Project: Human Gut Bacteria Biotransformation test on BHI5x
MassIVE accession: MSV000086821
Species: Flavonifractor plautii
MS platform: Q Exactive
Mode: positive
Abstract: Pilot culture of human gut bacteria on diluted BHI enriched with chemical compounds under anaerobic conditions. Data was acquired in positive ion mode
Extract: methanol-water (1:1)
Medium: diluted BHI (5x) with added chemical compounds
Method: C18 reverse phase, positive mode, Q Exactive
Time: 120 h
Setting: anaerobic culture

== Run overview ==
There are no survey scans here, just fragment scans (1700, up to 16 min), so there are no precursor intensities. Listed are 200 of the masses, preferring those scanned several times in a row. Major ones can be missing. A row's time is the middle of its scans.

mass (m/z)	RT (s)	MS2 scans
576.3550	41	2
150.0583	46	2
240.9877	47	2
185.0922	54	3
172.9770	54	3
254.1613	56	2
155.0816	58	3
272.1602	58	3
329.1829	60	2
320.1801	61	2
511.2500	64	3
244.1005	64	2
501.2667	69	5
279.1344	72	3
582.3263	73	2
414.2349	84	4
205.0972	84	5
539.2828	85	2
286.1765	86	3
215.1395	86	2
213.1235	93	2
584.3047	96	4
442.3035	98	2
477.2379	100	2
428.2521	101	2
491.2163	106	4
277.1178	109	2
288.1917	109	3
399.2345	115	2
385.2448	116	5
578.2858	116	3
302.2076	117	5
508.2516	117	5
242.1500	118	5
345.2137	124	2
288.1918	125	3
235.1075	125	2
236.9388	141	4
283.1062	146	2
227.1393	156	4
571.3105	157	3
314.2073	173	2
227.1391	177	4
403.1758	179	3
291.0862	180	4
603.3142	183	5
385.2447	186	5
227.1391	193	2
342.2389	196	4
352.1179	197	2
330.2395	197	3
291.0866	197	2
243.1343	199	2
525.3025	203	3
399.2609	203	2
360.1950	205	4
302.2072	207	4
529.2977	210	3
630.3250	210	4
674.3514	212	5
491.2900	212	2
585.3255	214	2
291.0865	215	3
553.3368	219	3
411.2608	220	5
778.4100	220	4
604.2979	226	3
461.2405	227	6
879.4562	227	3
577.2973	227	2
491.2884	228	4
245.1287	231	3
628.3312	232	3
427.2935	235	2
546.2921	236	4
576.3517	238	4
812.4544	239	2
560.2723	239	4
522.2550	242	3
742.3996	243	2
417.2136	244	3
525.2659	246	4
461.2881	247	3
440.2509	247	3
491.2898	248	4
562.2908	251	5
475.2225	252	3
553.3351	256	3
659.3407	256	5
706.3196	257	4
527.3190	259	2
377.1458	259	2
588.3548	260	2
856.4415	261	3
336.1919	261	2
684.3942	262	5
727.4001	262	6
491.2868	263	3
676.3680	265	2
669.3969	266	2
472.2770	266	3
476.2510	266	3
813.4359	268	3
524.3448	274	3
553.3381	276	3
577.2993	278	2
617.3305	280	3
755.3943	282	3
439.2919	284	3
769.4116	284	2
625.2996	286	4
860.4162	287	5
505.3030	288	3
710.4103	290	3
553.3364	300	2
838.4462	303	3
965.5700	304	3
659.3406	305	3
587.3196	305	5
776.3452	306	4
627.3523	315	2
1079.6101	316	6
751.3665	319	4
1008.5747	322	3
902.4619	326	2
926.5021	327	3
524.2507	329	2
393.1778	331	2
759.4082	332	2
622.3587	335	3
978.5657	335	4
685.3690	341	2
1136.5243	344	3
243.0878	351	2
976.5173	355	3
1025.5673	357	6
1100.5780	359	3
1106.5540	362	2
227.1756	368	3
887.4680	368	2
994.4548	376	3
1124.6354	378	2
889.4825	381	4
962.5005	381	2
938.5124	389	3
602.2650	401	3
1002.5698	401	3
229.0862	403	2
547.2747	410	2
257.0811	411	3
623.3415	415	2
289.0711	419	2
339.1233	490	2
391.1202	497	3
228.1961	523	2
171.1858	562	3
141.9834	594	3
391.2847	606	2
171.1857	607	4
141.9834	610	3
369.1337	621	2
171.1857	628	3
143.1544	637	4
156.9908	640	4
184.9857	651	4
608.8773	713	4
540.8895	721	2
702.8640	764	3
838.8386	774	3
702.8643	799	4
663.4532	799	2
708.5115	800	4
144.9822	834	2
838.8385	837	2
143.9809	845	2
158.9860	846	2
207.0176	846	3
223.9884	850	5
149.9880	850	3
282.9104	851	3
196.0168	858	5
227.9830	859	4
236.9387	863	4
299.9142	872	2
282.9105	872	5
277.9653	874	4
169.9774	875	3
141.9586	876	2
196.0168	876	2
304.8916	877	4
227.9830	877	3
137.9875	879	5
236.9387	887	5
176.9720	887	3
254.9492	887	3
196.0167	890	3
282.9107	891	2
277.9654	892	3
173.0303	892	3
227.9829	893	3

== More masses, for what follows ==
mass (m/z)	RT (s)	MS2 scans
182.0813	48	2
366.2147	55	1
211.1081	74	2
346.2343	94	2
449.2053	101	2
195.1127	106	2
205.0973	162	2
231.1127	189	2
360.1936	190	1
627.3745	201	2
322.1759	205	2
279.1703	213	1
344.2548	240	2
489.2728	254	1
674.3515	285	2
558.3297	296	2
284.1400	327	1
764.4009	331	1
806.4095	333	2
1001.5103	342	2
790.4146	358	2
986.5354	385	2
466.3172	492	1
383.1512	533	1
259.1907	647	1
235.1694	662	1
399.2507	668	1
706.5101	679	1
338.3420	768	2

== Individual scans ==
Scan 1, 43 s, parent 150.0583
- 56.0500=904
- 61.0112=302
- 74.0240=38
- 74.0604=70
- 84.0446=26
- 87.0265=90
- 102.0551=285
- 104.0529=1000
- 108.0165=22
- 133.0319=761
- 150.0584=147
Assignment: [M+H]+ of Methionine (C5H11NO2S); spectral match. CSCCC(N)C(=O)O.
Peak formulas, by exact mass:
  56.0500: C3H6N+
  61.0112: C2H5S+
  74.0240: C2H4NO2+
  74.0604: C3H8NO+
  84.0446: C4H6NO+
  87.0265: C4H7S+
  102.0551: C4H8NO2+
  104.0529: C4H10NS+
  133.0319: C5H9O2S+
  150.0584: C5H12NO2S+ precursor

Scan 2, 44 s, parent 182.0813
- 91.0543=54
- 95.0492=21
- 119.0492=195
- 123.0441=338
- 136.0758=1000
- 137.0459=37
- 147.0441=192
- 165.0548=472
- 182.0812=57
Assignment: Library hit: Tyrosine; C9H11NO3; [M+H]+; NC(Cc1ccc(O)cc1)C(=O)O.
Peak formulas, by exact mass:
  91.0543: C7H7+
  95.0492: C6H7O+
  119.0492: C8H7O+
  123.0441: C7H7O2+
  136.0758: C8H10NO+
  147.0441: C9H7O2+
  165.0548: C9H9O3+
  182.0812: C9H12NO3+ precursor

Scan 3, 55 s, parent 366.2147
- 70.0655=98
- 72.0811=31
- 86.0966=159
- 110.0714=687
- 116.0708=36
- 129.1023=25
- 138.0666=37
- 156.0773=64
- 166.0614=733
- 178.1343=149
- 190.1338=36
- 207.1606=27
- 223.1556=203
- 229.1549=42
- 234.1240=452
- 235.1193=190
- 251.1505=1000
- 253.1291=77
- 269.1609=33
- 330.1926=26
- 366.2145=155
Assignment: Tentatively CC(C)CC(N)C(=O)NC(Cc1cnc[nH]1)C(=O)N1CCCC1C(=O)O or a related isomer (C17H27N5O4, [M+H]+).
Structure candidates for C17H27N5O4 [M+H]+, most likely first:
  CC(C)CC(N)C(=O)NC(Cc1cnc[nH]1)C(=O)N1CCCC1C(=O)O 0.39
  CCC(C)C(N)C(=O)NC(Cc1cnc[nH]1)C(=O)N1CCCC1C(=O)O 0.17
  none of these 0.44
Peak formulas, by exact mass:
  70.0655: C4H8N+
  86.0966: C5H12N+
  110.0714: C5H8N3+
  156.0773: C6H10N3O2+
  166.0614: C7H8N3O2+
  178.1343: C10H16N3+
  223.1556: C11H19N4O+
  229.1549: C11H21N2O3+
  234.1240: C12H16N3O2+
  235.1193: C11H15N4O2+
  251.1505: C12H19N4O2+
  253.1291: C11H17N4O3+
  366.2145: C17H28N5O4+ precursor

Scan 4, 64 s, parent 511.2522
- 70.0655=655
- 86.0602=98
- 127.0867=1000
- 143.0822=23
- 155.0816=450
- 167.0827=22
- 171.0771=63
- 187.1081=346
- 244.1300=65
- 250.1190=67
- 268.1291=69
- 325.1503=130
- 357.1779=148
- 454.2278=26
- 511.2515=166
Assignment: Tentatively CC(NC(=O)C1CCCN1C(=O)CNC(=O)C1CC(O)CN1C(=O)C1CCCN1C(=O)CN)C(=O)O or a related isomer (C22H34N6O8, [M+H]+).
Peak formulas, by exact mass:
  70.0655: C4H8N+
  86.0602: C4H8NO+
  127.0867: C6H11N2O+
  155.0816: C7H11N2O2+
  171.0771: C7H11N2O3+
  187.1081: C8H15N2O3+
  244.1300: C10H18N3O4+
  250.1190: C12H16N3O3+
  268.1291: C12H18N3O4+
  325.1503: C14H21N4O5+
  357.1779: C15H25N4O6+
  511.2515: C22H35N6O8+ precursor

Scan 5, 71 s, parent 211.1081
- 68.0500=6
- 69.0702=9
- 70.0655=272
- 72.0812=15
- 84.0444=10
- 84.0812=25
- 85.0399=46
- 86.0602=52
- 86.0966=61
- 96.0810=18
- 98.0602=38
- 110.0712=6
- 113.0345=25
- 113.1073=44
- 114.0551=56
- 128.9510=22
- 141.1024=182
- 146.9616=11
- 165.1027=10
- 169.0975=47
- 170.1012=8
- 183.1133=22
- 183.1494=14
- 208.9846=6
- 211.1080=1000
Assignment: Tentatively Cyclic-Pro-hyp, O=C1C2CC(O)CN2C(=O)C2CCCN12 or a related isomer (C10H14N2O3, [M+H]+). Class: Carboxylic acids and derivatives.
Peak formulas, by exact mass:
  70.0655: C4H8N+
  72.0812: C4H10N+
  84.0812: C5H10N+
  85.0399: C3H5N2O+
  86.0602: C4H8NO+
  86.0966: C5H12N+
  96.0810: C6H10N+
  98.0602: C5H8NO+
  113.0345: C4H5N2O2+
  113.1073: C6H13N2+
  114.0551: C5H8NO2+
  141.1024: C7H13N2O+
  169.0975: C8H13N2O2+
  183.1133: C9H15N2O2+
  211.1080: C10H15N2O3+ precursor

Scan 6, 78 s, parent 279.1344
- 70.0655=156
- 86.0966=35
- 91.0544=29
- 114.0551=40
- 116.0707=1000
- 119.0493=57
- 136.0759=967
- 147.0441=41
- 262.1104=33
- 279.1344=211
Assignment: Level 2: tyrosyl-proline | C14H18N2O4 | [M+H]+ | NC(Cc1ccc(O)cc1)C(=O)N1CCCC1C(=O)O.
Peak formulas, by exact mass:
  70.0655: C4H8N+ pyrrolinium (proline/pyrrolidine immonium)
  91.0544: C7H7+ benzyl/tropylium
  114.0551: C5H8NO2+
  116.0707: C5H10NO2+
  119.0493: C8H7O+
  136.0759: C8H10NO+ tyrosine immonium
  147.0441: C9H7O2+
  279.1344: C14H19N2O4+ precursor

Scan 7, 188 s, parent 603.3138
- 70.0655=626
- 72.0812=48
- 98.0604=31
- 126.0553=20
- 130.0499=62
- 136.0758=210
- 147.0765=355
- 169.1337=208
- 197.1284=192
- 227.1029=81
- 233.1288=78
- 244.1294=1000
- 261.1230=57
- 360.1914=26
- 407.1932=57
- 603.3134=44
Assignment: [M+H]+ of C29H42N6O8; probably CC(C)C(N)C(=O)N1CCCC1C(=O)NC(Cc1ccc(O)cc1)C(=O)N1CCCC1C(=O)NC(CCC(N)=O)C(=O)O or a near isomer.
Peak formulas, by exact mass:
  70.0655: C4H8N+
  72.0812: C4H10N+
  130.0499: C5H8NO3+
  136.0758: C8H10NO+
  147.0765: C5H11N2O3+
  169.1337: C9H17N2O+
  197.1284: C10H17N2O2+
  227.1029: C10H15N2O4+
  233.1288: C13H17N2O2+
  244.1294: C10H18N3O4+
  261.1230: C14H17N2O3+
  407.1932: C19H27N4O6+
  603.3134: C29H43N6O8+ precursor

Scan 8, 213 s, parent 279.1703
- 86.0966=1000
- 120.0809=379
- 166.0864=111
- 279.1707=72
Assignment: Tentatively H-Leu-Phe-OH, CC(C)CC(N)C(=O)NC(Cc1ccccc1)C(=O)O or a related isomer (C15H22N2O3, [M+H]+). Class: Carboxylic acids and derivatives.
Peak formulas, by exact mass:
  86.0966: C5H12N+
  120.0809: C8H10N+
  166.0864: C9H12NO2+
  279.1707: C15H23N2O3+ precursor

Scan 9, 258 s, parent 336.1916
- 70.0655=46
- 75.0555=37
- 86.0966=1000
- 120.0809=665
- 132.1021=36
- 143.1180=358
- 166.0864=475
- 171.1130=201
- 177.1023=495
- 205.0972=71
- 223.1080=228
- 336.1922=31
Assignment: Tentatively Ile-Gly-Phe, CCC(C)C(N)C(=O)NCC(=O)NC(Cc1ccccc1)C(=O)O or a related isomer (C17H25N3O4, [M+H]+).
Peak formulas, by exact mass:
  70.0655: C4H8N+
  86.0966: C5H12N+
  120.0809: C8H10N+
  143.1180: C7H15N2O+
  166.0864: C9H12NO2+
  171.1130: C8H15N2O2+
  177.1023: C10H13N2O+
  205.0972: C11H13N2O2+
  223.1080: C11H15N2O3+
  336.1922: C17H26N3O4+ precursor

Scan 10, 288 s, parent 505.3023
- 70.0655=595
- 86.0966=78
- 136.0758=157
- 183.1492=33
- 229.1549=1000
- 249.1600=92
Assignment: Tentatively CCC(C)C(NC(=O)C1CCCN1C(=O)C(NC(=O)C(N)Cc1ccc(O)cc1)C(C)CC)C(=O)O or a related isomer (C26H40N4O6, [M+H]+).
Peak formulas, by exact mass:
  70.0655: C4H8N+
  86.0966: C5H12N+
  136.0758: C8H10NO+
  229.1549: C11H21N2O3+
  249.1600: C14H21N2O2+

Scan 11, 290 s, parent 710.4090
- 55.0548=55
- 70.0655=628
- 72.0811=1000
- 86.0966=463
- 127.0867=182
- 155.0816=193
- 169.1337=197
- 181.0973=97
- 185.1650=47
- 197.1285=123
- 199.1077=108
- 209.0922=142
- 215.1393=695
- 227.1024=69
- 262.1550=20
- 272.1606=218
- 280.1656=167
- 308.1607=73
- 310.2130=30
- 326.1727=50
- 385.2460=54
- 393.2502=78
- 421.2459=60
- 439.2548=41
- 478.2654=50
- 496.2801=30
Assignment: [M+H]+ of C33H55N7O10; probably CC(C)CC(NC(=O)C(NC(=O)C1CCCN1C(=O)C(N)CCC(=O)O)C(C)C)C(=O)NCC(=O)N1CCCC1C(=O)NC(C(=O)O)C(C)C or a near isomer.
Peak formulas, by exact mass:
  55.0548: C4H7+
  70.0655: C4H8N+
  72.0811: C4H10N+
  86.0966: C5H12N+
  127.0867: C6H11N2O+
  155.0816: C7H11N2O2+
  169.1337: C9H17N2O+
  181.0973: C9H13N2O2+
  185.1650: C10H21N2O+
  197.1285: C10H17N2O2+
  199.1077: C9H15N2O3+
  209.0922: C10H13N2O3+
  215.1393: C10H19N2O3+
  227.1024: C10H15N2O4+
  272.1606: C12H22N3O4+
  280.1656: C14H22N3O3+
  308.1607: C15H22N3O4+
  326.1727: C16H20N7O+
  393.2502: C20H33N4O4+
  421.2459: C21H33N4O5+

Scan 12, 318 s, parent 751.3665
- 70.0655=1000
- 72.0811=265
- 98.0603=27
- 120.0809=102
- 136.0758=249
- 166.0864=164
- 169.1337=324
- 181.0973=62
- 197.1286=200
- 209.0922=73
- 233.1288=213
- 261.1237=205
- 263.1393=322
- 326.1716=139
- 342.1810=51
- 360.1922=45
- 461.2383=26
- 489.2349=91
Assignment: Tentatively CC(C)C(NC(=O)C1CCCN1C(=O)C(N)Cc1ccc(O)cc1)C(=O)NC(CCC(=O)O)C(=O)N1CCCC1C(=O)NC(Cc1ccccc1)C(=O)O or a related isomer (C38H50N6O10, [M+H]+).
Peak formulas, by exact mass:
  70.0655: C4H8N+
  72.0811: C4H10N+
  120.0809: C8H10N+
  136.0758: C8H10NO+
  166.0864: C9H12NO2+
  169.1337: C9H17N2O+
  181.0973: C9H13N2O2+
  197.1286: C10H17N2O2+
  209.0922: C10H13N2O3+
  233.1288: C13H17N2O2+
  261.1237: C14H17N2O3+
  263.1393: C14H19N2O3+
  326.1716: C15H24N3O5+
  342.1810: C19H24N3O3+
  360.1922: C19H26N3O4+
  489.2349: C24H33N4O7+

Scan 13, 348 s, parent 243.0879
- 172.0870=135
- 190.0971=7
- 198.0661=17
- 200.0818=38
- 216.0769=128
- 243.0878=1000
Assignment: C12H10N4O2, seen as [M+H]+. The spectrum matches lumichrome, Cc1cc2nc3nc(O)nc(O)c3nc2cc1C (MSI level 2).
Peak formulas, by exact mass:
  172.0870: C10H10N3+
  198.0661: C11H8N3O+
  200.0818: C11H10N3O+
  216.0769: C11H10N3O2+
  243.0878: C12H11N4O2+ precursor

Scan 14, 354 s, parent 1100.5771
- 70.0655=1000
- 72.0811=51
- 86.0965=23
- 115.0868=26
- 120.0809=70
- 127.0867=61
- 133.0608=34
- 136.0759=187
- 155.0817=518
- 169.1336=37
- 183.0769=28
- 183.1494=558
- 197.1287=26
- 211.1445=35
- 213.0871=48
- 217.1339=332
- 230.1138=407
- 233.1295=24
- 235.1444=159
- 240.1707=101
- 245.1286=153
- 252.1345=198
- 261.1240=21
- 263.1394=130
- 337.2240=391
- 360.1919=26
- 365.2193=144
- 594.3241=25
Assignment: Tentatively CCC(C)C(NC(=O)C1CCCN1C(=O)CNC(=O)C1CCCN1C(=O)C(Cc1ccccc1)NC(=O)C1CCCN1C(=O)C(Cc1ccc(O)cc1)NC(=O)C(N)C(C)C)C(=O)N1CCCC1C(=O)NC(CC(N)=O)C(=O)O or a related isomer (C55H77N11O13, [M+H]+).
Peak formulas, by exact mass:
  70.0655: C4H8N+
  72.0811: C4H10N+
  120.0809: C8H10N+
  127.0867: C6H11N2O+
  136.0759: C8H10NO+
  155.0817: C7H11N2O2+
  183.1494: C10H19N2O+
  213.0871: C9H13N2O4+
  217.1339: C13H17N2O+
  230.1138: C9H16N3O4+
  235.1444: C13H19N2O2+
  240.1707: C12H22N3O2+
  245.1286: C14H17N2O2+
  252.1345: C12H18N3O3+
  263.1394: C14H19N2O3+
  337.2240: C17H29N4O3+

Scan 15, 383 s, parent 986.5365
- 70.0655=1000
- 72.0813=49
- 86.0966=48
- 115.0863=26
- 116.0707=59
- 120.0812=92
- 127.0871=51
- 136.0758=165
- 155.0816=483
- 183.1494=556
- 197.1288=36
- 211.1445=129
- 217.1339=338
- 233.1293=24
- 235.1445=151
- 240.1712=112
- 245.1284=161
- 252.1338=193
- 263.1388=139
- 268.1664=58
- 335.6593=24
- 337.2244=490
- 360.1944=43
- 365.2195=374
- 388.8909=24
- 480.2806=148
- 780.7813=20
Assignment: Tentatively CCC(C)C(NC(=O)C1CCCN1C(=O)CNC(=O)C1CCCN1C(=O)C(Cc1ccccc1)NC(=O)C1CCCN1C(=O)C(Cc1ccc(O)cc1)NC(=O)C(N)C(C)C)C(=O)N1CCCC1C(=O)O or a related isomer (C51H71N9O11, [M+H]+).
Structure candidates for C51H71N9O11 [M+H]+, most likely first:
  CCC(C)C(NC(=O)C1CCCN1C(=O)CNC(=O)C1CCCN1C(=O)C(Cc1ccccc1)NC(=O)C1CCCN1C(=O)C(Cc1ccc(O)cc1)NC(=O)C(N)C(C)C)C(=O)N1CCCC1C(=O)O 0.35
  none of these 0.65
Peak formulas, by exact mass:
  70.0655: C4H8N+
  72.0813: C4H10N+
  86.0966: C5H12N+
  116.0707: C5H10NO2+
  120.0812: C8H10N+
  127.0871: C6H11N2O+
  136.0758: C8H10NO+
  155.0816: C7H11N2O2+
  183.1494: C10H19N2O+
  211.1445: C11H19N2O2+
  217.1339: C13H17N2O+
  235.1445: C13H19N2O2+
  240.1712: C12H22N3O2+
  245.1284: C14H17N2O2+
  252.1338: C12H18N3O3+
  263.1388: C14H19N2O3+
  268.1664: C13H22N3O3+
  337.2244: C17H29N4O3+

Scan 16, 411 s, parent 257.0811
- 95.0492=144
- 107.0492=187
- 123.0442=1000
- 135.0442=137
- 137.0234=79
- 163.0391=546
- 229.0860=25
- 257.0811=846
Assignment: Putatively Dihydrodaidzein (C15H12O4, [M+H]+): O=C1c2ccc(O)cc2OCC1c1ccc(O)cc1.
Peak formulas, by exact mass:
  95.0492: C6H7O+
  107.0492: C7H7O+
  123.0442: C7H7O2+
  135.0442: C8H7O2+
  137.0234: C7H5O3+
  163.0391: C9H7O3+
  229.0860: C14H13O3+
  257.0811: C15H13O4+ precursor

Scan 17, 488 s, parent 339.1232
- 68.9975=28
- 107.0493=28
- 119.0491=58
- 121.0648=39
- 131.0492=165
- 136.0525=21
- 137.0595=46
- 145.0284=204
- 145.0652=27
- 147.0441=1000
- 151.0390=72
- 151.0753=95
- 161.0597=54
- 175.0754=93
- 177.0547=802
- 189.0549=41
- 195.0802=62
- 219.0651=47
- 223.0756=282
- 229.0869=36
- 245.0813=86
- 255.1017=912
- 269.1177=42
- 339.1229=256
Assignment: [M+H]+ of Demethoxycurcumin (C20H18O5); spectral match. COc1cc(C=CC(=O)CC(=O)C=Cc2ccc(O)cc2)ccc1O.
Peak formulas, by exact mass:
  68.9975: C3HO2+
  107.0493: C7H7O+
  119.0491: C8H7O+
  121.0648: C8H9O+
  131.0492: C9H7O+
  137.0595: C8H9O2+
  145.0284: C9H5O2+
  145.0652: C10H9O+
  147.0441: C9H7O2+ coumaroyl acylium
  151.0390: C8H7O3+
  151.0753: C9H11O2+
  161.0597: C10H9O2+
  175.0754: C11H11O2+
  177.0547: C10H9O3+ feruloyl acylium
  189.0549: C11H9O3+
  195.0802: C14H11O+
  219.0651: C12H11O4+
  223.0756: C15H11O2+
  229.0869: C14H13O3+
  255.1017: C16H15O3+
  269.1177: C17H17O3+
  339.1229: C20H19O5+ precursor

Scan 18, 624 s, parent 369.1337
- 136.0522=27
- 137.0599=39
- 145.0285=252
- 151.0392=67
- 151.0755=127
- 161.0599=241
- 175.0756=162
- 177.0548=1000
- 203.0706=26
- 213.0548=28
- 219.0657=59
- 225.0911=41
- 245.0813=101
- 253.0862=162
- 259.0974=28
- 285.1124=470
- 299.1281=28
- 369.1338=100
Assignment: [M+H]+, C21H20O6, COc1cc(C=CC(=O)CC(=O)C=Cc2ccc(O)c(OC)c2)ccc1O, curcumin [level 2] The spectrum does not separate it from COc1ccc(C=CC(=O)CC(=O)C=Cc2cccc(O)c2OC)cc1O.
Peak formulas, by exact mass:
  137.0599: C8H9O2+
  145.0285: C9H5O2+
  151.0392: C8H7O3+
  151.0755: C9H11O2+
  161.0599: C10H9O2+
  175.0756: C11H11O2+
  177.0548: C10H9O3+
  203.0706: C12H11O3+
  213.0548: C13H9O3+
  219.0657: C12H11O4+
  225.0911: C15H13O2+
  245.0813: C14H13O4+
  253.0862: C16H13O3+
  259.0974: C15H15O4+
  285.1124: C17H17O4+
  299.1281: C18H19O4+
  369.1338: C21H21O6+ precursor

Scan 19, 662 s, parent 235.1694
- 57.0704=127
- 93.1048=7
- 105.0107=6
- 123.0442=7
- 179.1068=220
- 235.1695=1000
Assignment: Likely 3,5-Ditert-butyl-4-hydroxybenzaldehyde, CC(C)(C)c1cc(C=O)cc(C(C)(C)C)c1O (C15H22O2, [M+H]+).
Structure candidates for C15H22O2 [M+H]+, most likely first:
  3,5-Ditert-butyl-4-hydroxybenzaldehyde, CC(C)(C)c1cc(C=O)cc(C(C)(C)C)c1O 0.88
  3,5-Di-tert-butylsalicylaldehyde, CC(C)(C)c1cc(C=O)c(O)c(C(C)(C)C)c1 0.06
  none of these 0.06
Peak formulas, by exact mass:
  57.0704: C4H9+
  179.1068: C11H15O2+
  235.1695: C15H23O2+ precursor

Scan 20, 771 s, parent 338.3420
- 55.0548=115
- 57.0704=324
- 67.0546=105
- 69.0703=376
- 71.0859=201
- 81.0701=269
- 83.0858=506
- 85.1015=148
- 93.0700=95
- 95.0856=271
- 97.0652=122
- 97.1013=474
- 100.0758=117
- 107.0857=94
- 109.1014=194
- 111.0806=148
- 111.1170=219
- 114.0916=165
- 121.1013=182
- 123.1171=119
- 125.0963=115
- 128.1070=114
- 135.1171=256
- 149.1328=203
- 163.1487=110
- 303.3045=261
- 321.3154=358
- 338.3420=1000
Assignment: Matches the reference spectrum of FA 22:1 amide: C22H43NO, ion [M+H]+.
Peak formulas, by exact mass:
  55.0548: C4H7+
  57.0704: C4H9+
  67.0546: C5H7+
  69.0703: C5H9+
  71.0859: C5H11+
  81.0701: C6H9+
  83.0858: C6H11+
  85.1015: C6H13+
  93.0700: C7H9+
  95.0856: C7H11+
  97.0652: C6H9O+
  97.1013: C7H13+
  100.0758: C5H10NO+
  107.0857: C8H11+
  109.1014: C8H13+
  111.0806: C7H11O+
  111.1170: C8H15+
  114.0916: C6H12NO+
  121.1013: C9H13+
  123.1171: C9H15+
  125.0963: C8H13O+
  128.1070: C7H14NO+
  135.1171: C10H15+
  149.1328: C11H17+
  163.1487: C12H19+
  303.3045: C22H39+
  321.3154: C22H41O+
  338.3420: C22H44NO+ precursor

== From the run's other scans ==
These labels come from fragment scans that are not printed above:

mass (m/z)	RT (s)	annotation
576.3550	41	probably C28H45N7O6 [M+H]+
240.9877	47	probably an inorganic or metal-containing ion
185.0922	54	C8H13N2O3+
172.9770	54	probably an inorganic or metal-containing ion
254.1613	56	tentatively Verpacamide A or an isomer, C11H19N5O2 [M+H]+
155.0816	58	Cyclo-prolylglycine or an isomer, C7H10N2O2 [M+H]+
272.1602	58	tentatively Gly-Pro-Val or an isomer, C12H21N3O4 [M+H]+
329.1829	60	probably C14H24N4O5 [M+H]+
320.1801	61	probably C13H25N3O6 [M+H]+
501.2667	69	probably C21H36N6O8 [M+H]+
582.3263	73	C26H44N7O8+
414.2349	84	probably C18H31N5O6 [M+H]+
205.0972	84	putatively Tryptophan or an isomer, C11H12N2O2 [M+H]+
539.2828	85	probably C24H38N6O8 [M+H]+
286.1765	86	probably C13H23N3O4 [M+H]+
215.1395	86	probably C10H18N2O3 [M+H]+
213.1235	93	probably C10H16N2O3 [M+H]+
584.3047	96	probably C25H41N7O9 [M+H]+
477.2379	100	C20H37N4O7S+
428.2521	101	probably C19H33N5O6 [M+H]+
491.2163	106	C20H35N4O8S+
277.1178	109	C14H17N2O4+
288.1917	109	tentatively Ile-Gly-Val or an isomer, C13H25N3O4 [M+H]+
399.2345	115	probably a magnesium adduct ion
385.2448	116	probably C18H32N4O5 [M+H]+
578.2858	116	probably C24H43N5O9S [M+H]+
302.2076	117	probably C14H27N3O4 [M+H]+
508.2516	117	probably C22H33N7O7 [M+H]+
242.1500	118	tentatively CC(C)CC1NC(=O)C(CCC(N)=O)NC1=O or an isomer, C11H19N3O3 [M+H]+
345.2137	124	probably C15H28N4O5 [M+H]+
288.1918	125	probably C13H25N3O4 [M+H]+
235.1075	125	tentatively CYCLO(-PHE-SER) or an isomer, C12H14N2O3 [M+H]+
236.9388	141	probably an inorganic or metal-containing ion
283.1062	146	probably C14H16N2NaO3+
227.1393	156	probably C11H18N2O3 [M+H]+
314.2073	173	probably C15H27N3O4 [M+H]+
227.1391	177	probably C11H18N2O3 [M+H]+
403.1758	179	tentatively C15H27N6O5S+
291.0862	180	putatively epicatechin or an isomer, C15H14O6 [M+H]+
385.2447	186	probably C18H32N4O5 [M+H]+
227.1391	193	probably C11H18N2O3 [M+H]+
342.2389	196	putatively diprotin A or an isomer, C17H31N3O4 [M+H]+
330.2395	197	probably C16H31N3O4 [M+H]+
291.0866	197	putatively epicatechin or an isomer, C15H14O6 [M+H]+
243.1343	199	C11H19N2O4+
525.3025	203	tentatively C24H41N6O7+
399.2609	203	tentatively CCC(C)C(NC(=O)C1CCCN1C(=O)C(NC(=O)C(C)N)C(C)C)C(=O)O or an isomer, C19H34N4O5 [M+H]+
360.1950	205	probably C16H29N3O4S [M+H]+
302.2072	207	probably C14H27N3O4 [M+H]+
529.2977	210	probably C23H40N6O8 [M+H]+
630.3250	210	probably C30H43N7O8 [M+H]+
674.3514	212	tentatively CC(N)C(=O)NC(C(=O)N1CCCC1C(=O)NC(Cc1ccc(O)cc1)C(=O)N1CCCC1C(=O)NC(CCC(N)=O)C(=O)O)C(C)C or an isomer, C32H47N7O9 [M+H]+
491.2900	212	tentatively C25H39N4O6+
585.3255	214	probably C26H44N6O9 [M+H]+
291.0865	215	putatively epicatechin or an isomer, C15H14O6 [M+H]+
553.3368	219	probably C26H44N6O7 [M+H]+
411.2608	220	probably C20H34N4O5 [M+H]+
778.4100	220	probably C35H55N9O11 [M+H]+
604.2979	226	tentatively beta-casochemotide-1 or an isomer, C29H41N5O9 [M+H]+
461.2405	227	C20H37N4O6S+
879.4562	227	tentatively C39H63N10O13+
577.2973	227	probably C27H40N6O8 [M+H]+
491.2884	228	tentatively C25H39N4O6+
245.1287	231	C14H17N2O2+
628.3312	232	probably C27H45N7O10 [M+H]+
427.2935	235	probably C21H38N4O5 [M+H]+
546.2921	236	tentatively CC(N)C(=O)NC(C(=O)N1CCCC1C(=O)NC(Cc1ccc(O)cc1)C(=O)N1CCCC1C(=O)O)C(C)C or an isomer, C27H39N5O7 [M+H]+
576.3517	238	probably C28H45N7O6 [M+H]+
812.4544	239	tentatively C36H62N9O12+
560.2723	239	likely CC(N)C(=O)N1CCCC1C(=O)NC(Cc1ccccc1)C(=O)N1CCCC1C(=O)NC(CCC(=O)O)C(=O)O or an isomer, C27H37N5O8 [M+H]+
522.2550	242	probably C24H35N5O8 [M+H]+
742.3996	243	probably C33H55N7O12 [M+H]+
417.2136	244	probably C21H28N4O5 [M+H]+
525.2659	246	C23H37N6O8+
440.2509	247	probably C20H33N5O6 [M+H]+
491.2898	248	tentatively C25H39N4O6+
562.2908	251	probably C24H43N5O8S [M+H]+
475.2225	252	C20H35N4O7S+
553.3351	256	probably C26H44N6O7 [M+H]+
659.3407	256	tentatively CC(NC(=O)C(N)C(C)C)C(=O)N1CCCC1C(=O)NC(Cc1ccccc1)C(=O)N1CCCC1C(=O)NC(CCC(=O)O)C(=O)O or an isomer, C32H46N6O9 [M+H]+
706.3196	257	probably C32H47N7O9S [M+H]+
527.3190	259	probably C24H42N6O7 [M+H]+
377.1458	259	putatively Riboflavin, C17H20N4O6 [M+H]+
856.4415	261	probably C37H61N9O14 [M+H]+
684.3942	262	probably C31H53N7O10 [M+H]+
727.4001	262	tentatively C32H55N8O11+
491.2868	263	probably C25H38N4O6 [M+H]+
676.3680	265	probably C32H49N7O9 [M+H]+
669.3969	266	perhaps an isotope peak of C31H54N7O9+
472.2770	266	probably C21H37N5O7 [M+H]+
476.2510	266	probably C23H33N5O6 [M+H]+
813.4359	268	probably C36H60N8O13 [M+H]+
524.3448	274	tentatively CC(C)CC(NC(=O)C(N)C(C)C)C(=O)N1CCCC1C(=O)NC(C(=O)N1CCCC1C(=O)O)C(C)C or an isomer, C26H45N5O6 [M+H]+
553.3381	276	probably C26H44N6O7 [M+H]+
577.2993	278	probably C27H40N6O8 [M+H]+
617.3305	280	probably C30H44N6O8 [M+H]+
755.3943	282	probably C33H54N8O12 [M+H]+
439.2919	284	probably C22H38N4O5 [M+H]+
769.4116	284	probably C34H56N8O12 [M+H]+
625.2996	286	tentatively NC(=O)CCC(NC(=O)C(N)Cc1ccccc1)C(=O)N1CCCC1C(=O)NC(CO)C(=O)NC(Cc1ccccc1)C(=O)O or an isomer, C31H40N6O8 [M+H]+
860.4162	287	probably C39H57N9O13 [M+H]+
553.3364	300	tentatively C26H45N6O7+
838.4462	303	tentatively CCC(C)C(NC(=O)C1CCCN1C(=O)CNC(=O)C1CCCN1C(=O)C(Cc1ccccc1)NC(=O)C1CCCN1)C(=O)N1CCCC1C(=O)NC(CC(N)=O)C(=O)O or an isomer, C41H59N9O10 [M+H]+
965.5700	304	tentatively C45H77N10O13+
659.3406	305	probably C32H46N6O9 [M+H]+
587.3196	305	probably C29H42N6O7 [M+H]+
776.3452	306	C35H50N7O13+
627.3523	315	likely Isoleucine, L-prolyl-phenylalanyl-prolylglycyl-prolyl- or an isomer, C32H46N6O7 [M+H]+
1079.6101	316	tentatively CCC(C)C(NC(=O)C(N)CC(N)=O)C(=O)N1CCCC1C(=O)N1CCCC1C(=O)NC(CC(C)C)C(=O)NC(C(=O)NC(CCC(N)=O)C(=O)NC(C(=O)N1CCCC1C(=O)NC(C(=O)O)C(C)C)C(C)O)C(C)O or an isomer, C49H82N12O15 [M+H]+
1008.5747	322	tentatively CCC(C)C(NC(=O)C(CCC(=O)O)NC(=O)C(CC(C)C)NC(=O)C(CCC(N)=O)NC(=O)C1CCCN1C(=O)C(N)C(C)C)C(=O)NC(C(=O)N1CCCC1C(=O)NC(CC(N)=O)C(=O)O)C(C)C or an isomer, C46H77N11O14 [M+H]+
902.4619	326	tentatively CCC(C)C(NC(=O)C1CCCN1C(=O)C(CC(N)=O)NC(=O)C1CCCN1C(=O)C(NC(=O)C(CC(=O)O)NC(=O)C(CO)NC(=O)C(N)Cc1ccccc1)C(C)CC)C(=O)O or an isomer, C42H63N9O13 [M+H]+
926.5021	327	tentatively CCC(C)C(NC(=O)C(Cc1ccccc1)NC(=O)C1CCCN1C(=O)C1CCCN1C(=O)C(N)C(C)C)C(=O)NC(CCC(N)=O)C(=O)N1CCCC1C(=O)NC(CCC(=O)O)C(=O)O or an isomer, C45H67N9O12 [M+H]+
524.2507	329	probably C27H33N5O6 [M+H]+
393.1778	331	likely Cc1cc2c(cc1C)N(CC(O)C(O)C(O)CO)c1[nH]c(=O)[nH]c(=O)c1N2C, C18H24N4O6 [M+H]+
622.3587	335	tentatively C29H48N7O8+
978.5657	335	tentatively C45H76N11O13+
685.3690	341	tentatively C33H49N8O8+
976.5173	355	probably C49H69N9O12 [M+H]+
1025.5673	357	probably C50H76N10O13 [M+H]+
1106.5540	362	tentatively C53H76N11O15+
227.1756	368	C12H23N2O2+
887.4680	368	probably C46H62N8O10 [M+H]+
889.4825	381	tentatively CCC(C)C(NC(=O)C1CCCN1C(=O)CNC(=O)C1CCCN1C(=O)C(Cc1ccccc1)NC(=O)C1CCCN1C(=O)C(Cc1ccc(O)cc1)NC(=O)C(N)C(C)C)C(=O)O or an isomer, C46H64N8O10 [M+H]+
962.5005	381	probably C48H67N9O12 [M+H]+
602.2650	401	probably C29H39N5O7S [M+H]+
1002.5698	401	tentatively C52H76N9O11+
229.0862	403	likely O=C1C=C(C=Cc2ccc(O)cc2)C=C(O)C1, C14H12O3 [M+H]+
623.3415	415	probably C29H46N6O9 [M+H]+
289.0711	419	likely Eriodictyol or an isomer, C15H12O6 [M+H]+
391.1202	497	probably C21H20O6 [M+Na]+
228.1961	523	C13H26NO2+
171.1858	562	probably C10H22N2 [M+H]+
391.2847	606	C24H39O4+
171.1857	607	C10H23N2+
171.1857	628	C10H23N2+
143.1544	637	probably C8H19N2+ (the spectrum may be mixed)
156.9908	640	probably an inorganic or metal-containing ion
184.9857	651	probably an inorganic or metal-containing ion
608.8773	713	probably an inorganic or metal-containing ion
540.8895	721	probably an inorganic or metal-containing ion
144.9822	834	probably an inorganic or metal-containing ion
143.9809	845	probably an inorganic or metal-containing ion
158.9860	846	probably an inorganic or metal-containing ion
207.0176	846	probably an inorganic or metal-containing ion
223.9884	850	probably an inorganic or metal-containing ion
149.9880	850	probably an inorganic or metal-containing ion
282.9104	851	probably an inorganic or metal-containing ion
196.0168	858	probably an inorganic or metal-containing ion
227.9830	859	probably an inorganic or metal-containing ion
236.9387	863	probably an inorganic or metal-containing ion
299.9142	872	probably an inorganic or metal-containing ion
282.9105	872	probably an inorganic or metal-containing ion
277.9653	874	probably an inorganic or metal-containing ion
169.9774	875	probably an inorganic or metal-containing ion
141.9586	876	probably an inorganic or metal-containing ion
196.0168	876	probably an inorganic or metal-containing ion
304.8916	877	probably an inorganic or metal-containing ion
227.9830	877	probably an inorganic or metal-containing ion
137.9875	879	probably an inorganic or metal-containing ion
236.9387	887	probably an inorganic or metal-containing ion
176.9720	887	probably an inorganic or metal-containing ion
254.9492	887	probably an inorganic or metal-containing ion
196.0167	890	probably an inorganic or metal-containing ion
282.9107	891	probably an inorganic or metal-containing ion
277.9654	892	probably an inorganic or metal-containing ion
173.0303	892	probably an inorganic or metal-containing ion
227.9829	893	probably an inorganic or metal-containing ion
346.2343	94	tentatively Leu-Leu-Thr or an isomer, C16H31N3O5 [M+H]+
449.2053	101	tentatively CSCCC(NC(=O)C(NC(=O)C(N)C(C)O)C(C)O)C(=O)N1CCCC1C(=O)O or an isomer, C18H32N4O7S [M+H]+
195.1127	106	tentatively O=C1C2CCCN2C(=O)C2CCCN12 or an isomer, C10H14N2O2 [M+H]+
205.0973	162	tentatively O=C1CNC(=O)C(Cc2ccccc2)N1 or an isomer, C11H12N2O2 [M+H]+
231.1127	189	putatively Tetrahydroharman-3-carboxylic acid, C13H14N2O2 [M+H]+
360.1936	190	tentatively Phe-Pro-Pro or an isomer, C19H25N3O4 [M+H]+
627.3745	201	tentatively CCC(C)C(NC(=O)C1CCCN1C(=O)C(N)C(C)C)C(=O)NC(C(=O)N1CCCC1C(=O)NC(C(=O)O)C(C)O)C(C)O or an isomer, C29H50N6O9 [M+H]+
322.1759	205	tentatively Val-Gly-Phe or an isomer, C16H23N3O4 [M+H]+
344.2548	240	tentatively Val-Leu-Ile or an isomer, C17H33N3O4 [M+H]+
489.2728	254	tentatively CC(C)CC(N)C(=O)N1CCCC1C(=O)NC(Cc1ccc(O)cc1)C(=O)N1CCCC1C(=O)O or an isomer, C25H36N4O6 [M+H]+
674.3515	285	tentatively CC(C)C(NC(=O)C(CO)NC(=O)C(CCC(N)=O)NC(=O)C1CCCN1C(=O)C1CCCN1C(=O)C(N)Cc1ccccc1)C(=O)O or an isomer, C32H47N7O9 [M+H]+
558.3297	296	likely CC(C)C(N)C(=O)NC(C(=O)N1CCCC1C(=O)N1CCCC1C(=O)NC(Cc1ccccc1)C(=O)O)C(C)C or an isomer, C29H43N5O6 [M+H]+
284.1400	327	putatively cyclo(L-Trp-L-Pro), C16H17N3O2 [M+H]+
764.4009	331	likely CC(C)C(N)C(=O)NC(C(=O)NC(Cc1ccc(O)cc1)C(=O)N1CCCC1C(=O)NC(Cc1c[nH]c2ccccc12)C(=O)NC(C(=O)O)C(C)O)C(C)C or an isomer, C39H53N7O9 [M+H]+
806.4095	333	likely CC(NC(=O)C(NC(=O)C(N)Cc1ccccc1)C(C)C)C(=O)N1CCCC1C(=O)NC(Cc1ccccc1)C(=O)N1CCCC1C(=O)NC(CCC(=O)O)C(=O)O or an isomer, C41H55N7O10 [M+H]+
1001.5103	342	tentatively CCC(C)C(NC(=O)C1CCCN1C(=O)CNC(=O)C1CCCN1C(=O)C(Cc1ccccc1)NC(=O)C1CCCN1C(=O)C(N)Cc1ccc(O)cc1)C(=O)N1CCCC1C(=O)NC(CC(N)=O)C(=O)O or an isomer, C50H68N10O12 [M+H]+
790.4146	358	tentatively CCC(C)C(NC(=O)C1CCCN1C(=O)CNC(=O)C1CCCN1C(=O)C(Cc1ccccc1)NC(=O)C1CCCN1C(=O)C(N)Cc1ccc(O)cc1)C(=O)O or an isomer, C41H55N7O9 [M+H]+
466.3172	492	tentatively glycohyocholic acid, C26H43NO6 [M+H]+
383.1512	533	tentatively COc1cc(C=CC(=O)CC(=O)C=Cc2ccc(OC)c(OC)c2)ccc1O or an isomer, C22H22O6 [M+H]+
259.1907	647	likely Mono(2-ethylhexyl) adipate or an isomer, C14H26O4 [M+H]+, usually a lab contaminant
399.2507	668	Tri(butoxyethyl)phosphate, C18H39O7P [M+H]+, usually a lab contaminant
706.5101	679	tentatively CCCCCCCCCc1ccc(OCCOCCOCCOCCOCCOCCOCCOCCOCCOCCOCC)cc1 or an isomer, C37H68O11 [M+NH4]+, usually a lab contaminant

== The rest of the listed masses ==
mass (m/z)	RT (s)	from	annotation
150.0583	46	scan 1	putatively Methionine, C5H11NO2S [M+H]+
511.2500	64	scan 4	tentatively CC(NC(=O)C1CCCN1C(=O)CNC(=O)C1CC(O)CN1C(=O)C1CCCN1C(=O)CN)C(=O)O or an isomer, C22H34N6O8 [M+H]+
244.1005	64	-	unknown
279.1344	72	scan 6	putatively tyrosyl-proline, C14H18N2O4 [M+H]+
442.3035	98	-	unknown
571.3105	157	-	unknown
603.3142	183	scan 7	likely CC(C)C(N)C(=O)N1CCCC1C(=O)NC(Cc1ccc(O)cc1)C(=O)N1CCCC1C(=O)NC(CCC(N)=O)C(=O)O or an isomer, C29H42N6O8 [M+H]+
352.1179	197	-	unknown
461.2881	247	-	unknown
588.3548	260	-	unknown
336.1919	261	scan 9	tentatively Ile-Gly-Phe or an isomer, C17H25N3O4 [M+H]+
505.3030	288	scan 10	tentatively CCC(C)C(NC(=O)C1CCCN1C(=O)C(NC(=O)C(N)Cc1ccc(O)cc1)C(C)CC)C(=O)O or an isomer, C26H40N4O6 [M+H]+
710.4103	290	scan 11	likely CC(C)CC(NC(=O)C(NC(=O)C1CCCN1C(=O)C(N)CCC(=O)O)C(C)C)C(=O)NCC(=O)N1CCCC1C(=O)NC(C(=O)O)C(C)C or an isomer, C33H55N7O10 [M+H]+
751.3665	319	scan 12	tentatively CC(C)C(NC(=O)C1CCCN1C(=O)C(N)Cc1ccc(O)cc1)C(=O)NC(CCC(=O)O)C(=O)N1CCCC1C(=O)NC(Cc1ccccc1)C(=O)O or an isomer, C38H50N6O10 [M+H]+
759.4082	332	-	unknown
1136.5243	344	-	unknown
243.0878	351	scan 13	putatively lumichrome, C12H10N4O2 [M+H]+
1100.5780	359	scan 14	tentatively CCC(C)C(NC(=O)C1CCCN1C(=O)CNC(=O)C1CCCN1C(=O)C(Cc1ccccc1)NC(=O)C1CCCN1C(=O)C(Cc1ccc(O)cc1)NC(=O)C(N)C(C)C)C(=O)N1CCCC1C(=O)NC(CC(N)=O)C(=O)O or an isomer, C55H77N11O13 [M+H]+
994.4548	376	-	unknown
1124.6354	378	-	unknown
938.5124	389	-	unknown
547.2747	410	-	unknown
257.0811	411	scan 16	putatively Dihydrodaidzein, C15H12O4 [M+H]+
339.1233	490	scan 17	putatively Demethoxycurcumin, C20H18O5 [M+H]+
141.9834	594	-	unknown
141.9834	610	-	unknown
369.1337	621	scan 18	putatively curcumin or an isomer, C21H20O6 [M+H]+
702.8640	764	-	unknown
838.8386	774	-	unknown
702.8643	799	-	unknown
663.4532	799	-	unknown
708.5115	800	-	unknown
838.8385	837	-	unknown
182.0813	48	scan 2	putatively Tyrosine, C9H11NO3 [M+H]+
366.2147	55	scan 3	tentatively CC(C)CC(N)C(=O)NC(Cc1cnc[nH]1)C(=O)N1CCCC1C(=O)O or an isomer, C17H27N5O4 [M+H]+
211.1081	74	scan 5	tentatively Cyclic-Pro-hyp or an isomer, C10H14N2O3 [M+H]+
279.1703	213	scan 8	tentatively H-Leu-Phe-OH or an isomer, C15H22N2O3 [M+H]+
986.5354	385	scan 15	tentatively CCC(C)C(NC(=O)C1CCCN1C(=O)CNC(=O)C1CCCN1C(=O)C(Cc1ccccc1)NC(=O)C1CCCN1C(=O)C(Cc1ccc(O)cc1)NC(=O)C(N)C(C)C)C(=O)N1CCCC1C(=O)O or an isomer, C51H71N9O11 [M+H]+
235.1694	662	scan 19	likely 3,5-Ditert-butyl-4-hydroxybenzaldehyde, C15H22O2 [M+H]+, usually a lab contaminant
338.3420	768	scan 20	putatively FA 22:1 amide, C22H43NO [M+H]+, usually a lab contaminant

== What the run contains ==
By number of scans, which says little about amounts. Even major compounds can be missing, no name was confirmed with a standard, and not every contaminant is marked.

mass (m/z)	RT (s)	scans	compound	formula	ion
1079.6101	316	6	tentatively CCC(C)C(NC(=O)C(N)CC(N)=O)C(=O)N1CCCC1C(=O)N1CCCC1C(=O)NC(CC(C)C)C(=O)NC(C(=O)NC(CCC(N)=O)C(=O)NC(C(=O)N1CCCC1C(=O)NC(C(=O)O)C(C)C)C(C)O)C(C)O or an isomer	C49H82N12O15	[M+H]+
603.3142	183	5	likely CC(C)C(N)C(=O)N1CCCC1C(=O)NC(Cc1ccc(O)cc1)C(=O)N1CCCC1C(=O)NC(CCC(N)=O)C(=O)O or an isomer	C29H42N6O8	[M+H]+
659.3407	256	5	tentatively CC(NC(=O)C(N)C(C)C)C(=O)N1CCCC1C(=O)NC(Cc1ccccc1)C(=O)N1CCCC1C(=O)NC(CCC(=O)O)C(=O)O or an isomer	C32H46N6O9	[M+H]+
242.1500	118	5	tentatively CC(C)CC1NC(=O)C(CCC(N)=O)NC1=O or an isomer	C11H19N3O3	[M+H]+
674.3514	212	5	tentatively CC(N)C(=O)NC(C(=O)N1CCCC1C(=O)NC(Cc1ccc(O)cc1)C(=O)N1CCCC1C(=O)NC(CCC(N)=O)C(=O)O)C(C)C or an isomer	C32H47N7O9	[M+H]+
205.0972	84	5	putatively Tryptophan or an isomer	C11H12N2O2	[M+H]+
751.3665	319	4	tentatively CC(C)C(NC(=O)C1CCCN1C(=O)C(N)Cc1ccc(O)cc1)C(=O)NC(CCC(=O)O)C(=O)N1CCCC1C(=O)NC(Cc1ccccc1)C(=O)O or an isomer	C38H50N6O10	[M+H]+
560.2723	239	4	likely CC(N)C(=O)N1CCCC1C(=O)NC(Cc1ccccc1)C(=O)N1CCCC1C(=O)NC(CCC(=O)O)C(=O)O or an isomer	C27H37N5O8	[M+H]+
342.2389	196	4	putatively diprotin A or an isomer	C17H31N3O4	[M+H]+
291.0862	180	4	putatively epicatechin or an isomer	C15H14O6	[M+H]+
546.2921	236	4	tentatively CC(N)C(=O)NC(C(=O)N1CCCC1C(=O)NC(Cc1ccc(O)cc1)C(=O)N1CCCC1C(=O)O)C(C)C or an isomer	C27H39N5O7	[M+H]+
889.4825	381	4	tentatively CCC(C)C(NC(=O)C1CCCN1C(=O)CNC(=O)C1CCCN1C(=O)C(Cc1ccccc1)NC(=O)C1CCCN1C(=O)C(Cc1ccc(O)cc1)NC(=O)C(N)C(C)C)C(=O)O or an isomer	C46H64N8O10	[M+H]+
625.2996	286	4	tentatively NC(=O)CCC(NC(=O)C(N)Cc1ccccc1)C(=O)N1CCCC1C(=O)NC(CO)C(=O)NC(Cc1ccccc1)C(=O)O or an isomer	C31H40N6O8	[M+H]+
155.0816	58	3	Cyclo-prolylglycine or an isomer	C7H10N2O2	[M+H]+
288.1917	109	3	tentatively Ile-Gly-Val or an isomer	C13H25N3O4	[M+H]+
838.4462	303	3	tentatively CCC(C)C(NC(=O)C1CCCN1C(=O)CNC(=O)C1CCCN1C(=O)C(Cc1ccccc1)NC(=O)C1CCCN1)C(=O)N1CCCC1C(=O)NC(CC(N)=O)C(=O)O or an isomer	C41H59N9O10	[M+H]+
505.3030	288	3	tentatively CCC(C)C(NC(=O)C1CCCN1C(=O)C(NC(=O)C(N)Cc1ccc(O)cc1)C(C)CC)C(=O)O or an isomer	C26H40N4O6	[M+H]+
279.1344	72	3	putatively tyrosyl-proline	C14H18N2O4	[M+H]+
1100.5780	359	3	tentatively CCC(C)C(NC(=O)C1CCCN1C(=O)CNC(=O)C1CCCN1C(=O)C(Cc1ccccc1)NC(=O)C1CCCN1C(=O)C(Cc1ccc(O)cc1)NC(=O)C(N)C(C)C)C(=O)N1CCCC1C(=O)NC(CC(N)=O)C(=O)O or an isomer	C55H77N11O13	[M+H]+
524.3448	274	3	tentatively CC(C)CC(NC(=O)C(N)C(C)C)C(=O)N1CCCC1C(=O)NC(C(=O)N1CCCC1C(=O)O)C(C)C or an isomer	C26H45N5O6	[M+H]+
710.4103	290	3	likely CC(C)CC(NC(=O)C(NC(=O)C1CCCN1C(=O)C(N)CCC(=O)O)C(C)C)C(=O)NCC(=O)N1CCCC1C(=O)NC(C(=O)O)C(C)C or an isomer	C33H55N7O10	[M+H]+
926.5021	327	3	tentatively CCC(C)C(NC(=O)C(Cc1ccccc1)NC(=O)C1CCCN1C(=O)C1CCCN1C(=O)C(N)C(C)C)C(=O)NC(CCC(N)=O)C(=O)N1CCCC1C(=O)NC(CCC(=O)O)C(=O)O or an isomer	C45H67N9O12	[M+H]+
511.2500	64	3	tentatively CC(NC(=O)C1CCCN1C(=O)CNC(=O)C1CC(O)CN1C(=O)C1CCCN1C(=O)CN)C(=O)O or an isomer	C22H34N6O8	[M+H]+
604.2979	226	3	tentatively beta-casochemotide-1 or an isomer	C29H41N5O9	[M+H]+
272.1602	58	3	tentatively Gly-Pro-Val or an isomer	C12H21N3O4	[M+H]+
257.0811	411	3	putatively Dihydrodaidzein	C15H12O4	[M+H]+
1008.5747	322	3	tentatively CCC(C)C(NC(=O)C(CCC(=O)O)NC(=O)C(CC(C)C)NC(=O)C(CCC(N)=O)NC(=O)C1CCCN1C(=O)C(N)C(C)C)C(=O)NC(C(=O)N1CCCC1C(=O)NC(CC(N)=O)C(=O)O)C(C)C or an isomer	C46H77N11O14	[M+H]+
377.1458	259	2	putatively Riboflavin	C17H20N4O6	[M+H]+
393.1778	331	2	likely Cc1cc2c(cc1C)N(CC(O)C(O)C(O)CO)c1[nH]c(=O)[nH]c(=O)c1N2C	C18H24N4O6	[M+H]+
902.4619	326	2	tentatively CCC(C)C(NC(=O)C1CCCN1C(=O)C(CC(N)=O)NC(=O)C1CCCN1C(=O)C(NC(=O)C(CC(=O)O)NC(=O)C(CO)NC(=O)C(N)Cc1ccccc1)C(C)CC)C(=O)O or an isomer	C42H63N9O13	[M+H]+
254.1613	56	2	tentatively Verpacamide A or an isomer	C11H19N5O2	[M+H]+
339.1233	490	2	putatively Demethoxycurcumin	C20H18O5	[M+H]+
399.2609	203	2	tentatively CCC(C)C(NC(=O)C1CCCN1C(=O)C(NC(=O)C(C)N)C(C)C)C(=O)O or an isomer	C19H34N4O5	[M+H]+
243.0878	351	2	putatively lumichrome	C12H10N4O2	[M+H]+
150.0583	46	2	putatively Methionine	C5H11NO2S	[M+H]+
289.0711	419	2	likely Eriodictyol or an isomer	C15H12O6	[M+H]+
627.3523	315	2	likely Isoleucine, L-prolyl-phenylalanyl-prolylglycyl-prolyl- or an isomer	C32H46N6O7	[M+H]+
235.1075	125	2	tentatively CYCLO(-PHE-SER) or an isomer	C12H14N2O3	[M+H]+
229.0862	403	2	likely O=C1C=C(C=Cc2ccc(O)cc2)C=C(O)C1	C14H12O3	[M+H]+
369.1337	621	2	putatively curcumin or an isomer	C21H20O6	[M+H]+
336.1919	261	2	tentatively Ile-Gly-Phe or an isomer	C17H25N3O4	[M+H]+
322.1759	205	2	tentatively Val-Gly-Phe or an isomer	C16H23N3O4	[M+H]+
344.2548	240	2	tentatively Val-Leu-Ile or an isomer	C17H33N3O4	[M+H]+
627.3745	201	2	tentatively CCC(C)C(NC(=O)C1CCCN1C(=O)C(N)C(C)C)C(=O)NC(C(=O)N1CCCC1C(=O)NC(C(=O)O)C(C)O)C(C)O or an isomer	C29H50N6O9	[M+H]+
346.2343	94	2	tentatively Leu-Leu-Thr or an isomer	C16H31N3O5	[M+H]+
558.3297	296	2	likely CC(C)C(N)C(=O)NC(C(=O)N1CCCC1C(=O)N1CCCC1C(=O)NC(Cc1ccccc1)C(=O)O)C(C)C or an isomer	C29H43N5O6	[M+H]+
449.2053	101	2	tentatively CSCCC(NC(=O)C(NC(=O)C(N)C(C)O)C(C)O)C(=O)N1CCCC1C(=O)O or an isomer	C18H32N4O7S	[M+H]+
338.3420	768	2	putatively FA 22:1 amide, usually a lab contaminant	C22H43NO	[M+H]+
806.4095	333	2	likely CC(NC(=O)C(NC(=O)C(N)Cc1ccccc1)C(C)C)C(=O)N1CCCC1C(=O)NC(Cc1ccccc1)C(=O)N1CCCC1C(=O)NC(CCC(=O)O)C(=O)O or an isomer	C41H55N7O10	[M+H]+
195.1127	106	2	tentatively O=C1C2CCCN2C(=O)C2CCCN12 or an isomer	C10H14N2O2	[M+H]+
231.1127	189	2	putatively Tetrahydroharman-3-carboxylic acid	C13H14N2O2	[M+H]+
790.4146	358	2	tentatively CCC(C)C(NC(=O)C1CCCN1C(=O)CNC(=O)C1CCCN1C(=O)C(Cc1ccccc1)NC(=O)C1CCCN1C(=O)C(N)Cc1ccc(O)cc1)C(=O)O or an isomer	C41H55N7O9	[M+H]+
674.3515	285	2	tentatively CC(C)C(NC(=O)C(CO)NC(=O)C(CCC(N)=O)NC(=O)C1CCCN1C(=O)C1CCCN1C(=O)C(N)Cc1ccccc1)C(=O)O or an isomer	C32H47N7O9	[M+H]+
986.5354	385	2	tentatively CCC(C)C(NC(=O)C1CCCN1C(=O)CNC(=O)C1CCCN1C(=O)C(Cc1ccccc1)NC(=O)C1CCCN1C(=O)C(Cc1ccc(O)cc1)NC(=O)C(N)C(C)C)C(=O)N1CCCC1C(=O)O or an isomer	C51H71N9O11	[M+H]+
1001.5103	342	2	tentatively CCC(C)C(NC(=O)C1CCCN1C(=O)CNC(=O)C1CCCN1C(=O)C(Cc1ccccc1)NC(=O)C1CCCN1C(=O)C(N)Cc1ccc(O)cc1)C(=O)N1CCCC1C(=O)NC(CC(N)=O)C(=O)O or an isomer	C50H68N10O12	[M+H]+
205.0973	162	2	tentatively O=C1CNC(=O)C(Cc2ccccc2)N1 or an isomer	C11H12N2O2	[M+H]+
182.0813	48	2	putatively Tyrosine	C9H11NO3	[M+H]+
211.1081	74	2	tentatively Cyclic-Pro-hyp or an isomer	C10H14N2O3	[M+H]+
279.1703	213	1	tentatively H-Leu-Phe-OH or an isomer	C15H22N2O3	[M+H]+
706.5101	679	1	tentatively CCCCCCCCCc1ccc(OCCOCCOCCOCCOCCOCCOCCOCCOCCOCCOCC)cc1 or an isomer, usually a lab contaminant	C37H68O11	[M+NH4]+
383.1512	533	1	tentatively COc1cc(C=CC(=O)CC(=O)C=Cc2ccc(OC)c(OC)c2)ccc1O or an isomer	C22H22O6	[M+H]+
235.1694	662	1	likely 3,5-Ditert-butyl-4-hydroxybenzaldehyde, usually a lab contaminant	C15H22O2	[M+H]+
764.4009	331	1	likely CC(C)C(N)C(=O)NC(C(=O)NC(Cc1ccc(O)cc1)C(=O)N1CCCC1C(=O)NC(Cc1c[nH]c2ccccc12)C(=O)NC(C(=O)O)C(C)O)C(C)C or an isomer	C39H53N7O9	[M+H]+
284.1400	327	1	putatively cyclo(L-Trp-L-Pro)	C16H17N3O2	[M+H]+
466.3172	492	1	tentatively glycohyocholic acid	C26H43NO6	[M+H]+
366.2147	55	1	tentatively CC(C)CC(N)C(=O)NC(Cc1cnc[nH]1)C(=O)N1CCCC1C(=O)O or an isomer	C17H27N5O4	[M+H]+
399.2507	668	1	Tri(butoxyethyl)phosphate, usually a lab contaminant	C18H39O7P	[M+H]+
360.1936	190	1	tentatively Phe-Pro-Pro or an isomer	C19H25N3O4	[M+H]+
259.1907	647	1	likely Mono(2-ethylhexyl) adipate or an isomer, usually a lab contaminant	C14H26O4	[M+H]+
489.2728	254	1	tentatively CC(C)CC(N)C(=O)N1CCCC1C(=O)NC(Cc1ccc(O)cc1)C(=O)N1CCCC1C(=O)O or an isomer	C25H36N4O6	[M+H]+